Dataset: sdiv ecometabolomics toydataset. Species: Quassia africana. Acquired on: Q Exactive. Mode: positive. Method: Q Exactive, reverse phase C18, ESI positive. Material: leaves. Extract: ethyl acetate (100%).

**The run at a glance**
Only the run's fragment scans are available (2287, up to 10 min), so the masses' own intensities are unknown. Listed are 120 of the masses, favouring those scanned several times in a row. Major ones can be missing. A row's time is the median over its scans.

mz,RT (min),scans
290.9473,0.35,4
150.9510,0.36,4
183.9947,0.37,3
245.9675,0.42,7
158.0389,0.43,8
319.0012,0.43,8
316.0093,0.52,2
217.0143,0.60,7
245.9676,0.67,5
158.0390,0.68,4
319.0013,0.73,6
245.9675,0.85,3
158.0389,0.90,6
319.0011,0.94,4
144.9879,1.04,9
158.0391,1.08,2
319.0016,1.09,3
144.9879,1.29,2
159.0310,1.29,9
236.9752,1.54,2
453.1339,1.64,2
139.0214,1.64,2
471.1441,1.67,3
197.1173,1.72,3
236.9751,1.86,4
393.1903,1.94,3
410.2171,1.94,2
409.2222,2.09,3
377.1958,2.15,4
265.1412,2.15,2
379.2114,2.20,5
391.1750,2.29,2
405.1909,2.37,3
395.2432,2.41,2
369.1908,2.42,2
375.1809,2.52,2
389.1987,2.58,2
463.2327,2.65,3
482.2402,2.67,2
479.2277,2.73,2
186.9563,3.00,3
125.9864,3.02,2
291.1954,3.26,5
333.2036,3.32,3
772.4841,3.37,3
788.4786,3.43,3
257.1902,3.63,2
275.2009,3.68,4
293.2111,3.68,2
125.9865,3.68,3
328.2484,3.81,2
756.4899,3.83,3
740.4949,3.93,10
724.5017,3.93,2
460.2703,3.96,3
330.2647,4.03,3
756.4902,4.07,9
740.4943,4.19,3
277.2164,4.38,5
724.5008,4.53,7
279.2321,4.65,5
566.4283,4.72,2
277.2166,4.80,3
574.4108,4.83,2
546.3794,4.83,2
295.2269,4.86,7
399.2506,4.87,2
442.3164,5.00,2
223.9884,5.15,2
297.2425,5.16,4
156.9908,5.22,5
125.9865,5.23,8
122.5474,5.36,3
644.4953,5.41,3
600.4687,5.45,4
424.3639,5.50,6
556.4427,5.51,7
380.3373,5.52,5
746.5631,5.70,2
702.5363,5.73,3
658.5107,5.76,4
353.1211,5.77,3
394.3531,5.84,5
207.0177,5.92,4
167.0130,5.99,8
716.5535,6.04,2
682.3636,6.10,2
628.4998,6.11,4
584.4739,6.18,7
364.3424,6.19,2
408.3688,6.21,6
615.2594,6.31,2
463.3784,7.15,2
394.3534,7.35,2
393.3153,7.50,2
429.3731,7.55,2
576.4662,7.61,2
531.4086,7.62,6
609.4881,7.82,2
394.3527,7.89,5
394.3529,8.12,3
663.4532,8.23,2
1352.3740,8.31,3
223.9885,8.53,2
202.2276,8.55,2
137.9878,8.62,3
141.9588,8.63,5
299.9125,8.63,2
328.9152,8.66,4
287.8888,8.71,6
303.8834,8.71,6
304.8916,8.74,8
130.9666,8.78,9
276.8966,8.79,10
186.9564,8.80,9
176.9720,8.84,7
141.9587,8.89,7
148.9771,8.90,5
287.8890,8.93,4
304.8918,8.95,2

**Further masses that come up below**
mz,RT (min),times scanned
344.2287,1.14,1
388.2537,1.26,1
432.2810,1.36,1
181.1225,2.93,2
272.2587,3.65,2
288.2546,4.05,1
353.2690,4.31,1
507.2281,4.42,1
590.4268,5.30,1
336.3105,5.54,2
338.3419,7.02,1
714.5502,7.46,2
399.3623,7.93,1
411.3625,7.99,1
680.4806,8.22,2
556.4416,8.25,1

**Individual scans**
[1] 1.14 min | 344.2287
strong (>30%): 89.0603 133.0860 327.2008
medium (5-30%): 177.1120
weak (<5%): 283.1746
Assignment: C14H30O8, seen as [M+NH4]+; assigned to heptaethylene glycol, OCCOCCOCCOCCOCCOCCOCCO. Confidence 0.95. Class: Organooxygen compounds.
Chance of each structure for C14H30O8 [M+NH4]+: heptaethylene glycol, OCCOCCOCCOCCOCCOCCOCCO: 95%; none of these: 5%
Peak formulas, by exact mass: m/z 177.1120 C8H17O4+ (piece *CCOCCOCCOCCO); m/z 133.0860 C6H13O3+ (piece *CCOCCOCCO); m/z 89.0603 C4H9O2+ (piece *CCOCCO)

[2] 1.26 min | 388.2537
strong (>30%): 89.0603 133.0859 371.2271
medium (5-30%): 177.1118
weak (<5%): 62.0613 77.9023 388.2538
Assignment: C16H34O9, seen as [M+NH4]+; assigned to Octaethylene glycol, OCCOCCOCCOCCOCCOCCOCCOCCO. Confidence 0.92. Class: Organooxygen compounds.
Chance of each structure for C16H34O9 [M+NH4]+: Octaethylene glycol, OCCOCCOCCOCCOCCOCCOCCOCCO: 92%; none of these: 8%
Peak formulas, by exact mass: m/z 388.2538 C16H38NO9+ precursor; m/z 177.1118 C8H17O4+ (piece *CCOCCOCCOCCO); m/z 133.0859 C6H13O3+ (piece *CCOCCOCCO); m/z 89.0603 C4H9O2+ (piece *CCOCCO)

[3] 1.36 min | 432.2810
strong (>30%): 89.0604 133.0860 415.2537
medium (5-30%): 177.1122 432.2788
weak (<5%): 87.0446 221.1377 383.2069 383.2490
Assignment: [M+NH4]+ of C18H38O10, probably Nonaethylene glycol, OCCOCCOCCOCCOCCOCCOCCOCCOCCO. Confidence 0.87. Class: Organooxygen compounds.
Chance of each structure for C18H38O10 [M+NH4]+: Nonaethylene glycol, OCCOCCOCCOCCOCCOCCOCCOCCOCCO: 87%; none of these: 13%
Peak formulas, by exact mass: m/z 432.2788 C18H42NO10+ precursor; m/z 415.2537 C18H39O10+; m/z 177.1122 C8H17O4+ (piece *CCOCCOCCOCCO); m/z 133.0860 C6H13O3+ (piece *CCOCCOCCO); m/z 89.0604 C4H9O2+ (piece *CCOCCO); m/z 87.0446 C4H7O2+

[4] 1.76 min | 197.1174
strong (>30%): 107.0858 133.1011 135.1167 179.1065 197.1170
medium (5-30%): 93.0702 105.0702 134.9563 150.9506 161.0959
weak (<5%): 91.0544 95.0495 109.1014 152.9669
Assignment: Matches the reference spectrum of Loliolide. Formula C11H16O3, ion [M+H]+, structure CC1(C)CC(O)CC2(C)OC(=O)C=C12. (Organoheterocyclic compounds > Benzofurans).
Peak formulas, by exact mass: m/z 197.1170 C11H17O3+ precursor; m/z 179.1065 C11H15O2+; m/z 161.0959 C11H13O+; m/z 135.1167 C10H15+; m/z 133.1011 C10H13+; m/z 109.1014 C8H13+; m/z 107.0858 C8H11+; m/z 105.0702 C8H9+; m/z 95.0495 C6H7O+; m/z 93.0702 C7H9+; m/z 91.0544 C7H7+

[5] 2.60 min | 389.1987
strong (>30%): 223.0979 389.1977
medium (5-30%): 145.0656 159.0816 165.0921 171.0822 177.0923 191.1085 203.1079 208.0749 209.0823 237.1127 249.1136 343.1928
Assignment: [M+H]+ of C22H28O6; probably Quassin, COC1=CC(C)C2CC3OC(=O)CC4C(C)=C(OC)C(=O)C(C2(C)C1=O)C34C or a near isomer. Confidence 0.80.
Chance of each structure for C22H28O6 [M+H]+: Quassin, COC1=CC(C)C2CC3OC(=O)CC4C(C)=C(OC)C(=O)C(C2(C)C1=O)C34C: 30%; none of these: 70%
Peak formulas, by exact mass: m/z 389.1977 C22H29O6+ precursor; m/z 343.1928 C21H27O4+; m/z 249.1136 C14H17O4+; m/z 237.1127 C13H17O4+; m/z 223.0979 C12H15O4+; m/z 209.0823 C11H13O4+; m/z 203.1079 C13H15O2+; m/z 177.0923 C11H13O2+; m/z 165.0921 C10H13O2+; m/z 159.0816 C11H11O+; m/z 145.0656 C10H9O+

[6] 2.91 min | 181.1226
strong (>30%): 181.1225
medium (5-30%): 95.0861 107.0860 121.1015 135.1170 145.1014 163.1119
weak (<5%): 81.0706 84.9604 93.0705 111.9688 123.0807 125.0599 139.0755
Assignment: [M+H]+ of C11H16O2, probably Dihydroactinidiolide, CC1(C)CCCC2(C)OC(=O)C=C12. Confidence 0.83.
Chance of each structure for C11H16O2 [M+H]+: Dihydroactinidiolide, CC1(C)CCCC2(C)OC(=O)C=C12: 83%; none of these: 17%
Peak formulas, by exact mass: m/z 181.1225 C11H17O2+ precursor; m/z 163.1119 C11H15O+; m/z 145.1014 C11H13+; m/z 139.0755 C8H11O2+; m/z 135.1170 C10H15+; m/z 125.0599 C7H9O2+; m/z 123.0807 C8H11O+; m/z 121.1015 C9H13+; m/z 107.0860 C8H11+; m/z 95.0861 C7H11+; m/z 93.0705 C7H9+; m/z 81.0706 C6H9+

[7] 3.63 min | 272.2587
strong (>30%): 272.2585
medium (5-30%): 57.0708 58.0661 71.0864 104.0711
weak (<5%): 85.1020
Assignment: [M+H]+ of C16H33NO2; probably 2-(Dodecyldimethylammonio)acetate, CCCCCCCCCCCC[N+](C)(C)CC(=O)[O-] or a near isomer. Confidence 0.82. Class: Carboxylic acids and derivatives.
Peak formulas, by exact mass: m/z 272.2585 C16H34NO2+ precursor; m/z 104.0711 C4H10NO2+; m/z 85.1020 C6H13+; m/z 71.0864 C5H11+; m/z 58.0661 C3H8N+; m/z 57.0708 C4H9+

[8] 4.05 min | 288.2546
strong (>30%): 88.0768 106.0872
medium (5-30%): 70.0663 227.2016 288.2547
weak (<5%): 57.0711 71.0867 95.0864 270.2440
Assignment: Putatively Lauryl diethanolamide (C16H33NO3, [M+H]+): CCCCCCCCCCCC(=O)N(CCO)CCO Branching and double-bond position are not determined by this spectrum. Compound class: Fatty Acyls.
Peak formulas, by exact mass: m/z 288.2547 C16H34NO3+ precursor; m/z 270.2440 C16H32NO2+; m/z 227.2016 C14H27O2+; m/z 106.0872 C4H12NO2+; m/z 95.0864 C7H11+; m/z 88.0768 C4H10NO+; m/z 71.0867 C5H11+; m/z 70.0663 C4H8N+

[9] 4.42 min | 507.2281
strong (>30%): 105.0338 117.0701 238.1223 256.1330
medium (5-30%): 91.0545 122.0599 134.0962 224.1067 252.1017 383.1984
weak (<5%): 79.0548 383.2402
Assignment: C32H30N2O4, seen as [M+H]+. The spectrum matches Asperphenamate, O=C(NC(COC(=O)C(Cc1ccccc1)NC(=O)c1ccccc1)Cc1ccccc1)c1ccccc1 (MSI level 2). Class: Organic acids and derivatives / Carboxylic acids and derivatives.
Peak formulas, by exact mass: m/z 134.0962 C9H12N+; m/z 122.0599 C7H8NO+ (piece *NC(=O)c1ccccc1); m/z 117.0701 C9H9+; m/z 105.0338 C7H5O+ benzoyl; m/z 91.0545 C7H7+ benzyl/tropylium; m/z 79.0548 C6H7+ (piece *c1ccccc1)

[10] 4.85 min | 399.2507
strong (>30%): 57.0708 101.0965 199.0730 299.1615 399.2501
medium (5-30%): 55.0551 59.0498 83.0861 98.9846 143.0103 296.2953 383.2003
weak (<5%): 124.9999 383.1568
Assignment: Neutral formula C18H39O7P ([M+H]+); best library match Tri(butoxyethyl)phosphate, SMILES O(CCOCCCC)P(=O)(OCCOCCCC)OCCOCCCC.
Peak formulas, by exact mass: m/z 399.2501 C18H40O7P+ precursor; m/z 199.0730 C6H16O5P+; m/z 143.0103 C2H8O5P+; m/z 124.9999 C2H6O4P+; m/z 101.0965 C6H13O+; m/z 98.9846 H4O4P+; m/z 83.0861 C6H11+; m/z 59.0498 C3H7O+; m/z 57.0708 C4H9+; m/z 55.0551 C4H7+

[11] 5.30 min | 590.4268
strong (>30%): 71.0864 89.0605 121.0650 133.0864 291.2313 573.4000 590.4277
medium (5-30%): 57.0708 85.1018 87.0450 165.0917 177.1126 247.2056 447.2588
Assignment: [M+NH4]+ of C31H56O9; a weak lead is CCCCCCCCCc1ccc(OCCOCCOCCOCCOCCOCCOCCOCCO)cc1 or something close to it. Confidence 0.52. Class: Phenol ethers.
Chance of each structure for C31H56O9 [M+NH4]+: CCCCCCCCCc1ccc(OCCOCCOCCOCCOCCOCCOCCOCCO)cc1: 42%; CCCCCCC(C)(C)c1ccc(OCCOCCOCCOCCOCCOCCOCCOCCO)cc1: 7%; CCC(C)CCC(CC)c1ccc(OCCOCCOCCOCCOCCOCCOCCOCCO)cc1: 3%; none of these: 48%
Peak formulas, by exact mass: m/z 590.4277 C31H60NO9+ precursor; m/z 573.4000 C31H57O9+; m/z 447.2588 C22H39O9+; m/z 247.2056 C17H27O+; m/z 165.0917 C10H13O2+; m/z 121.0650 C8H9O+; m/z 87.0450 C4H7O2+; m/z 85.1018 C6H13+; m/z 71.0864 C5H11+; m/z 57.0708 C4H9+

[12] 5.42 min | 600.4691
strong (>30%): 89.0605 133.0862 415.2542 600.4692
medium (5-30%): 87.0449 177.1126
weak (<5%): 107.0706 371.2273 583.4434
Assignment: [M+NH4]+ of C30H62O10; probably Polidocanol, CCCCCCCCCCCCOCCOCCOCCOCCOCCOCCOCCOCCOCCO or a near isomer. Confidence 0.86. Class: Organooxygen compounds.
Peak formulas, by exact mass: m/z 600.4692 C30H66NO10+ precursor; m/z 415.2542 C18H39O10+; m/z 177.1126 C8H17O4+; m/z 133.0862 C6H13O3+; m/z 89.0605 C4H9O2+; m/z 87.0449 C4H7O2+

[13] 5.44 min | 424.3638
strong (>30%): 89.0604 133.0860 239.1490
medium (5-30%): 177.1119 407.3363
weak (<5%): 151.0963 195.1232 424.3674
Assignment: [M+NH4]+ of C22H46O6; probably Laureth-5, CCCCCCCCCCCCOCCOCCOCCOCCOCCO or a near isomer. Confidence 0.77.
Chance of each structure for C22H46O6 [M+NH4]+: Laureth-5, CCCCCCCCCCCCOCCOCCOCCOCCOCCO: 24%; CCCCCCCCCCC(C)OCCOCCOCCOCCOCCO: 17%; CCCCCCCCCC(CC)OCCOCCOCCOCCOCCO: 9%; CCCCCCCC(CCCC)OCCOCCOCCOCCOCCO: 4%; none of these: 46%
Peak formulas, by exact mass: m/z 424.3674 C22H50NO6+ precursor; m/z 239.1490 C10H23O6+; m/z 195.1232 C8H19O5+; m/z 151.0963 C6H15O4+

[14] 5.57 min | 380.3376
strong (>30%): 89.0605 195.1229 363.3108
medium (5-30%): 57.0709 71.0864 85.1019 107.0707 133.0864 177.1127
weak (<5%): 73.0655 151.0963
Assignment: [M+NH4]+ of C20H42O5; probably 3,6,9,12-Tetraoxatetracosan-1-ol, CCCCCCCCCCCCOCCOCCOCCOCCO or a near isomer. Confidence 0.81. Class: Organooxygen compounds.
Peak formulas, by exact mass: m/z 363.3108 C20H43O5+; m/z 195.1229 C8H19O5+; m/z 107.0707 C4H11O3+; m/z 85.1019 C6H13+; m/z 71.0864 C5H11+; m/z 57.0709 C4H9+

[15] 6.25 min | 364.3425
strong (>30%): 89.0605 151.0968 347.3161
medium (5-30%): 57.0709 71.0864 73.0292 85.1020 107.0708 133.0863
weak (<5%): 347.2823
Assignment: [M+NH4]+ of C20H42O4; a weak lead is 2-[2-(2-tetradecoxyethoxy)ethoxy]ethanol, CCCCCCCCCCCCCCOCCOCCOCCO or something close to it. Confidence 0.59.
Peak formulas, by exact mass: m/z 347.3161 C20H43O4+; m/z 151.0968 C6H15O4+; m/z 107.0708 C4H11O3+; m/z 85.1020 C6H13+; m/z 73.0292 C3H5O2+; m/z 71.0864 C5H11+; m/z 57.0709 C4H9+

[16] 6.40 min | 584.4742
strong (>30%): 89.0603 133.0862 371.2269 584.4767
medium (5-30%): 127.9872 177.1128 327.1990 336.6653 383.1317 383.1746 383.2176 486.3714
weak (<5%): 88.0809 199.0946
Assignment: [M+NH4]+ of C30H62O9; a weak lead is CCCCCCCCCCCCCCOCCOCCOCCOCCOCCOCCOCCOCCO or something close to it. Confidence 0.66. Class: Organooxygen compounds. A better scan would help confirm this.
Peak formulas, by exact mass: m/z 584.4767 C30H66NO9+ precursor; m/z 177.1128 C8H17O4+; m/z 133.0862 C6H13O3+; m/z 89.0603 C4H9O2+

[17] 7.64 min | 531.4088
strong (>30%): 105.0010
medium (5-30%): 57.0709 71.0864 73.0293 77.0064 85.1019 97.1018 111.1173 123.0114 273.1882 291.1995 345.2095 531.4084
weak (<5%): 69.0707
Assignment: Level 3: C30H58O5S | [M+H]+ | CCCCCCCCCCCCOC(=O)CCSCCC(=O)OCCCCCCC(O)CCCCC or isomer Chain isomers are possible.
Peak formulas, by exact mass: m/z 531.4084 C30H59O5S+ precursor; m/z 345.2095 C18H33O4S+; m/z 291.1995 C15H31O3S+; m/z 273.1882 C15H29O2S+; m/z 123.0114 C3H7O3S+; m/z 111.1173 C8H15+; m/z 105.0010 C3H5O2S+; m/z 97.1018 C7H13+; m/z 85.1019 C6H13+; m/z 77.0064 C2H5OS+; m/z 73.0293 C3H5O2+; m/z 71.0864 C5H11+

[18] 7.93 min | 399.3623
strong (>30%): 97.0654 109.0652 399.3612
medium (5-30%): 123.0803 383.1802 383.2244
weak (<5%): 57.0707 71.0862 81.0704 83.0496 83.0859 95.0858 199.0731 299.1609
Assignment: [M+H]+ of C28H46O; best candidate, uncertain: campest-4-en-3-one, CC(C)C(C)CCC(C)C1CCC2C3CCC4=CC(=O)CCC4(C)C3CCC12C. Confidence 0.66.
Chance of each structure for C28H46O [M+H]+: campest-4-en-3-one, CC(C)C(C)CCC(C)C1CCC2C3CCC4=CC(=O)CCC4(C)C3CCC12C: 66%; CCC(C)CCCC(C)C1CCC2C3CCC4=CC(=O)CCC4(C)C3CCC12C: 3%; none of these: 31%
Peak formulas, by exact mass: m/z 399.3612 C28H47O+ precursor; m/z 123.0803 C8H11O+; m/z 109.0652 C7H9O+; m/z 97.0654 C6H9O+; m/z 95.0858 C7H11+; m/z 83.0859 C6H11+; m/z 83.0496 C5H7O+; m/z 81.0704 C6H9+; m/z 71.0862 C5H11+; m/z 57.0707 C4H9+

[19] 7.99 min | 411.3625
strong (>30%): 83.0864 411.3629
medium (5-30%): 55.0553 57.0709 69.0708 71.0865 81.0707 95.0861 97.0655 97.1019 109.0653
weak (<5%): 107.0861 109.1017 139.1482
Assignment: [M+H]+ of C29H46O; best candidate, uncertain: Stigmasta-4,22-dien-3-one, CCC(C=CC(C)C1CCC2C3CCC4=CC(=O)CCC4(C)C3CCC12C)C(C)C. Confidence 0.59.
Chance of each structure for C29H46O [M+H]+: Stigmasta-4,22-dien-3-one, CCC(C=CC(C)C1CCC2C3CCC4=CC(=O)CCC4(C)C3CCC12C)C(C)C: 59%; none of these: 41%
Peak formulas, by exact mass: m/z 411.3629 C29H47O+ precursor; m/z 109.1017 C8H13+; m/z 109.0653 C7H9O+; m/z 97.1019 C7H13+; m/z 97.0655 C6H9O+; m/z 95.0861 C7H11+; m/z 83.0864 C6H11+; m/z 81.0707 C6H9+; m/z 71.0865 C5H11+; m/z 69.0708 C5H9+; m/z 57.0709 C4H9+; m/z 55.0553 C4H7+

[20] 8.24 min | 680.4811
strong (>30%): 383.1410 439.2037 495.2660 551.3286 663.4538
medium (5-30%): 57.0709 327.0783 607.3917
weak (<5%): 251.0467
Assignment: [M+NH4]+ of C42H63O4P, probably Tris(2,4-di-tert-butylphenyl)phosphate, CC(C)(C)c1ccc(OP(=O)(Oc2ccc(C(C)(C)C)cc2C(C)(C)C)Oc2ccc(C(C)(C)C)cc2C(C)(C)C)c(C(C)(C)C)c1. Confidence 0.84. Class: Organic phosphoric acids and derivatives.
Chance of each structure for C42H63O4P [M+NH4]+: Tris(2,4-di-tert-butylphenyl)phosphate, CC(C)(C)c1ccc(OP(=O)(Oc2ccc(C(C)(C)C)cc2C(C)(C)C)Oc2ccc(C(C)(C)C)cc2C(C)(C)C)c(C(C)(C)C)c1: 84%; none of these: 16%
Peak formulas, by exact mass: m/z 663.4538 C42H64O4P+; m/z 607.3917 C38H56O4P+; m/z 551.3286 C34H48O4P+; m/z 495.2660 C30H40O4P+; m/z 439.2037 C26H32O4P+; m/z 383.1410 C22H24O4P+; m/z 327.0783 C18H16O4P+; m/z 57.0709 C4H9+ (piece *C(C)(C)C)

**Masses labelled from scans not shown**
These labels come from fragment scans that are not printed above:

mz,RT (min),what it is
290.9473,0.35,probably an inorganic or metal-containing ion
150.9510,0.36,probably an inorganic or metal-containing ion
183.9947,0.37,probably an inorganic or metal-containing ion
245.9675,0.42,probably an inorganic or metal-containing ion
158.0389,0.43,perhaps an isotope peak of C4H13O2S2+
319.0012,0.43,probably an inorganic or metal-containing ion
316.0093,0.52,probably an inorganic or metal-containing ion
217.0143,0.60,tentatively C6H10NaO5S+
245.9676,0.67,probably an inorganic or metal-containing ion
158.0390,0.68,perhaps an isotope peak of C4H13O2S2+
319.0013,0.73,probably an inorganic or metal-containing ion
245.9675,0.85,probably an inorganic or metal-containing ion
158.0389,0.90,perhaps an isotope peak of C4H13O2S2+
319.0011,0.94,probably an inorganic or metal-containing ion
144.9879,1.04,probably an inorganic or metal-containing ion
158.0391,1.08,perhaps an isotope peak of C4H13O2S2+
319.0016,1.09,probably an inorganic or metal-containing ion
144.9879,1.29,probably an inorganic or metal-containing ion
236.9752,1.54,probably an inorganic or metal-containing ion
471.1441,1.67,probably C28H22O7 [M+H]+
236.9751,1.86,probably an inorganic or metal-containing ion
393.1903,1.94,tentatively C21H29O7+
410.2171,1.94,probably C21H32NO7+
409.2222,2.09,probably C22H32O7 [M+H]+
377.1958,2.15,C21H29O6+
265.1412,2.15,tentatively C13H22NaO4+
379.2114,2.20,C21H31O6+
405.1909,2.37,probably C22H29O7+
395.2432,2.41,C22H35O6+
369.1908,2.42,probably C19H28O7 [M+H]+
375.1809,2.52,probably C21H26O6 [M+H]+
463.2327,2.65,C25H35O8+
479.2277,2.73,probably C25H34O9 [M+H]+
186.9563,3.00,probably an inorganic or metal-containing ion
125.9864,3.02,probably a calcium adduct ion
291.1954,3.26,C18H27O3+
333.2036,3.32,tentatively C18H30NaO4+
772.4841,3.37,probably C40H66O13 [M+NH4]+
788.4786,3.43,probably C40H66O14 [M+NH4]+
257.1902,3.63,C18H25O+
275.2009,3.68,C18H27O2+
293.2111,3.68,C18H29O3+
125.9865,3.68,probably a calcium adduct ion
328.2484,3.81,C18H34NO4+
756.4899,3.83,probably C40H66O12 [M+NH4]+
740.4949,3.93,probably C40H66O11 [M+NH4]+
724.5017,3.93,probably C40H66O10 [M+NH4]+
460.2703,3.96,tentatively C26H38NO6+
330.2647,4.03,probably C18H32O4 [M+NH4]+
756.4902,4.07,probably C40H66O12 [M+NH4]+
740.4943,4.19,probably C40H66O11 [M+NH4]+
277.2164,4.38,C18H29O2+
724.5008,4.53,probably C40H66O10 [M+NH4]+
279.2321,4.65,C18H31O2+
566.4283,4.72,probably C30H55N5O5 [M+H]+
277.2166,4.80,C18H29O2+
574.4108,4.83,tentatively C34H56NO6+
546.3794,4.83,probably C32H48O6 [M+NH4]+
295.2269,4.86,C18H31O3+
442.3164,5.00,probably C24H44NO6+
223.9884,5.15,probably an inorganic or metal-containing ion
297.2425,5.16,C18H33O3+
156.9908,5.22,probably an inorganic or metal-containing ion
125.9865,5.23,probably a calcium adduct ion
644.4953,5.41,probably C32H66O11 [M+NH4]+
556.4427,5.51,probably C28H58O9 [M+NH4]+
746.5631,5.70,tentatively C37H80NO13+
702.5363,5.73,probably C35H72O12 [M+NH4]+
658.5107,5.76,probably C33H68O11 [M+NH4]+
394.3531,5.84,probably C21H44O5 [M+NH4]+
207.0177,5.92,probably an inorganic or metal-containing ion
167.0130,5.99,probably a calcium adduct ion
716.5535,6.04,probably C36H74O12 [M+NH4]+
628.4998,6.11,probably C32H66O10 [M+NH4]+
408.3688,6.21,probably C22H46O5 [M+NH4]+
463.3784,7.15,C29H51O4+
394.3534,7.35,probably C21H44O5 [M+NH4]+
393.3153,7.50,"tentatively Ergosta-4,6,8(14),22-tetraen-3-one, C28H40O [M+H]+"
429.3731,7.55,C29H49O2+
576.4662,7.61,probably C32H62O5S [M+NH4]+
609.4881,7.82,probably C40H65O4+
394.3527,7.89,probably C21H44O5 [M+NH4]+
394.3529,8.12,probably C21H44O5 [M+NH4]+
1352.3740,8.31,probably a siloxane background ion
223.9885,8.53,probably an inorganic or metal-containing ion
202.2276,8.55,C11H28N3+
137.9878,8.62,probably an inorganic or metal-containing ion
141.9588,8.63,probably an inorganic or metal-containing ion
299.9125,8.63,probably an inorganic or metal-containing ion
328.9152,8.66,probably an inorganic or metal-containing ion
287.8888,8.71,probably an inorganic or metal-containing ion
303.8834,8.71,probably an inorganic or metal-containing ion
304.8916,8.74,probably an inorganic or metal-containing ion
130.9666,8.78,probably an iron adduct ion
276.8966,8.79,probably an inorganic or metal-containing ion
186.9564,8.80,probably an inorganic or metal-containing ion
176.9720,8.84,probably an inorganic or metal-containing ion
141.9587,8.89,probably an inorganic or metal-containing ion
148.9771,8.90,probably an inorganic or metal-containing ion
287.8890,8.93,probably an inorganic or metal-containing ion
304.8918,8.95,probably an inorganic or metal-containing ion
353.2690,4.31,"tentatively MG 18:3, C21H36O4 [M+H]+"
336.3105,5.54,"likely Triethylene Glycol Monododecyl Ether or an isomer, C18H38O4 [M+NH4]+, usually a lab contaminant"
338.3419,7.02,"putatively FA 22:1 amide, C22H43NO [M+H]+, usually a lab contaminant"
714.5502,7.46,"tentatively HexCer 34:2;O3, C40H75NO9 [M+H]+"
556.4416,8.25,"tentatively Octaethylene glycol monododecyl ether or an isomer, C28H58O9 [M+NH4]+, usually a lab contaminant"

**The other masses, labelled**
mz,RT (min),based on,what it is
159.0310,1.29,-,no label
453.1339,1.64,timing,probably [M+H-H2O]+ of the molecule that gives 471.1441 (C28H22O7)
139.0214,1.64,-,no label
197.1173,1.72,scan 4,"putatively Loliolide, C11H16O3 [M+H]+"
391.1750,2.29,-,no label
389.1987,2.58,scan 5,"likely Quassin or an isomer, C22H28O6 [M+H]+"
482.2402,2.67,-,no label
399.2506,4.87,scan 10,"putatively Tri(butoxyethyl)phosphate, C18H39O7P [M+H]+, usually a lab contaminant"
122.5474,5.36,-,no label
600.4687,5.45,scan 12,"likely Polidocanol or an isomer, C30H62O10 [M+NH4]+, usually a lab contaminant"
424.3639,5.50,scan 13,"likely Laureth-5 or an isomer, C22H46O6 [M+NH4]+, usually a lab contaminant"
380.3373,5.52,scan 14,"likely 3,6,9,12-Tetraoxatetracosan-1-ol or an isomer, C20H42O5 [M+NH4]+, usually a lab contaminant"
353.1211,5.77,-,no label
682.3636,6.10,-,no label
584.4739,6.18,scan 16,"tentatively CCCCCCCCCCCCCCOCCOCCOCCOCCOCCOCCOCCOCCO or an isomer, C30H62O9 [M+NH4]+, usually a lab contaminant"
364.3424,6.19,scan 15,"tentatively 2-[2-(2-tetradecoxyethoxy)ethoxy]ethanol or an isomer, C20H42O4 [M+NH4]+, usually a lab contaminant"
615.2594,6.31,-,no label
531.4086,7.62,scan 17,"tentatively CCCCCCCCCCCCOC(=O)CCSCCC(=O)OCCCCCCC(O)CCCCC or an isomer, C30H58O5S [M+H]+, usually a lab contaminant"
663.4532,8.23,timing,"probably [M+H]+ of the molecule that gives 680.4806 (likely Tris(2,4-di-tert-butylphenyl)phosphate), usually a lab contaminant"
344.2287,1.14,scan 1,"heptaethylene glycol, C14H30O8 [M+NH4]+, usually a lab contaminant"
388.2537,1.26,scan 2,"Octaethylene glycol, C16H34O9 [M+NH4]+, usually a lab contaminant"
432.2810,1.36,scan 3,"likely Nonaethylene glycol, C18H38O10 [M+NH4]+, usually a lab contaminant"
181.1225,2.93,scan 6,"likely Dihydroactinidiolide, C11H16O2 [M+H]+"
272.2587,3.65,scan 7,"likely 2-(Dodecyldimethylammonio)acetate or an isomer, C16H33NO2 [M+H]+, usually a lab contaminant"
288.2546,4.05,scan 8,"putatively Lauryl diethanolamide or an isomer, C16H33NO3 [M+H]+, usually a lab contaminant"
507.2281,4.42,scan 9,"putatively Asperphenamate, C32H30N2O4 [M+H]+"
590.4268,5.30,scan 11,"tentatively CCCCCCCCCc1ccc(OCCOCCOCCOCCOCCOCCOCCOCCO)cc1 or an isomer, C31H56O9 [M+NH4]+, usually a lab contaminant"
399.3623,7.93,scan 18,"tentatively campest-4-en-3-one, C28H46O [M+H]+"
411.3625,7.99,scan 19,"tentatively Stigmasta-4,22-dien-3-one, C29H46O [M+H]+"
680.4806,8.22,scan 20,"likely Tris(2,4-di-tert-butylphenyl)phosphate, C42H63O4P [M+NH4]+, usually a lab contaminant"

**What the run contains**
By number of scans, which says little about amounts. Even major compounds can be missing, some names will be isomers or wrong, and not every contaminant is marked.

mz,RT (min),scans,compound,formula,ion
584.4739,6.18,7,"tentatively CCCCCCCCCCCCCCOCCOCCOCCOCCOCCOCCOCCOCCO or an isomer, usually a lab contaminant",C30H62O9,[M+NH4]+
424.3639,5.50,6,"likely Laureth-5 or an isomer, usually a lab contaminant",C22H46O6,[M+NH4]+
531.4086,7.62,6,"tentatively CCCCCCCCCCCCOC(=O)CCSCCC(=O)OCCCCCCC(O)CCCCC or an isomer, usually a lab contaminant",C30H58O5S,[M+H]+
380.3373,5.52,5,"likely 3,6,9,12-Tetraoxatetracosan-1-ol or an isomer, usually a lab contaminant",C20H42O5,[M+NH4]+
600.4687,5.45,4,"likely Polidocanol or an isomer, usually a lab contaminant",C30H62O10,[M+NH4]+
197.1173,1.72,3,putatively Loliolide,C11H16O3,[M+H]+
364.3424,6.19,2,"tentatively 2-[2-(2-tetradecoxyethoxy)ethoxy]ethanol or an isomer, usually a lab contaminant",C20H42O4,[M+NH4]+
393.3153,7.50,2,"tentatively Ergosta-4,6,8(14),22-tetraen-3-one",C28H40O,[M+H]+
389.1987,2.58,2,likely Quassin or an isomer,C22H28O6,[M+H]+
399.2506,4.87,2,"putatively Tri(butoxyethyl)phosphate, usually a lab contaminant",C18H39O7P,[M+H]+
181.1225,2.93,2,likely Dihydroactinidiolide,C11H16O2,[M+H]+
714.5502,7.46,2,tentatively HexCer 34:2;O3,C40H75NO9,[M+H]+
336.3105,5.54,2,"likely Triethylene Glycol Monododecyl Ether or an isomer, usually a lab contaminant",C18H38O4,[M+NH4]+
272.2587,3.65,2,"likely 2-(Dodecyldimethylammonio)acetate or an isomer, usually a lab contaminant",C16H33NO2,[M+H]+
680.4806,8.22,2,"likely Tris(2,4-di-tert-butylphenyl)phosphate, usually a lab contaminant",C42H63O4P,[M+NH4]+
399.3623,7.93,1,tentatively campest-4-en-3-one,C28H46O,[M+H]+
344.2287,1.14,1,"heptaethylene glycol, usually a lab contaminant",C14H30O8,[M+NH4]+
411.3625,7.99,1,"tentatively Stigmasta-4,22-dien-3-one",C29H46O,[M+H]+
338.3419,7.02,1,"putatively FA 22:1 amide, usually a lab contaminant",C22H43NO,[M+H]+
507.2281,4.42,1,putatively Asperphenamate,C32H30N2O4,[M+H]+
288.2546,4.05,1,"putatively Lauryl diethanolamide or an isomer, usually a lab contaminant",C16H33NO3,[M+H]+
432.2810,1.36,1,"likely Nonaethylene glycol, usually a lab contaminant",C18H38O10,[M+NH4]+
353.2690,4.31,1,tentatively MG 18:3,C21H36O4,[M+H]+
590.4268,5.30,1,"tentatively CCCCCCCCCc1ccc(OCCOCCOCCOCCOCCOCCOCCOCCO)cc1 or an isomer, usually a lab contaminant",C31H56O9,[M+NH4]+
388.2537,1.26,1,"Octaethylene glycol, usually a lab contaminant",C16H34O9,[M+NH4]+
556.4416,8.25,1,"tentatively Octaethylene glycol monododecyl ether or an isomer, usually a lab contaminant",C28H58O9,[M+NH4]+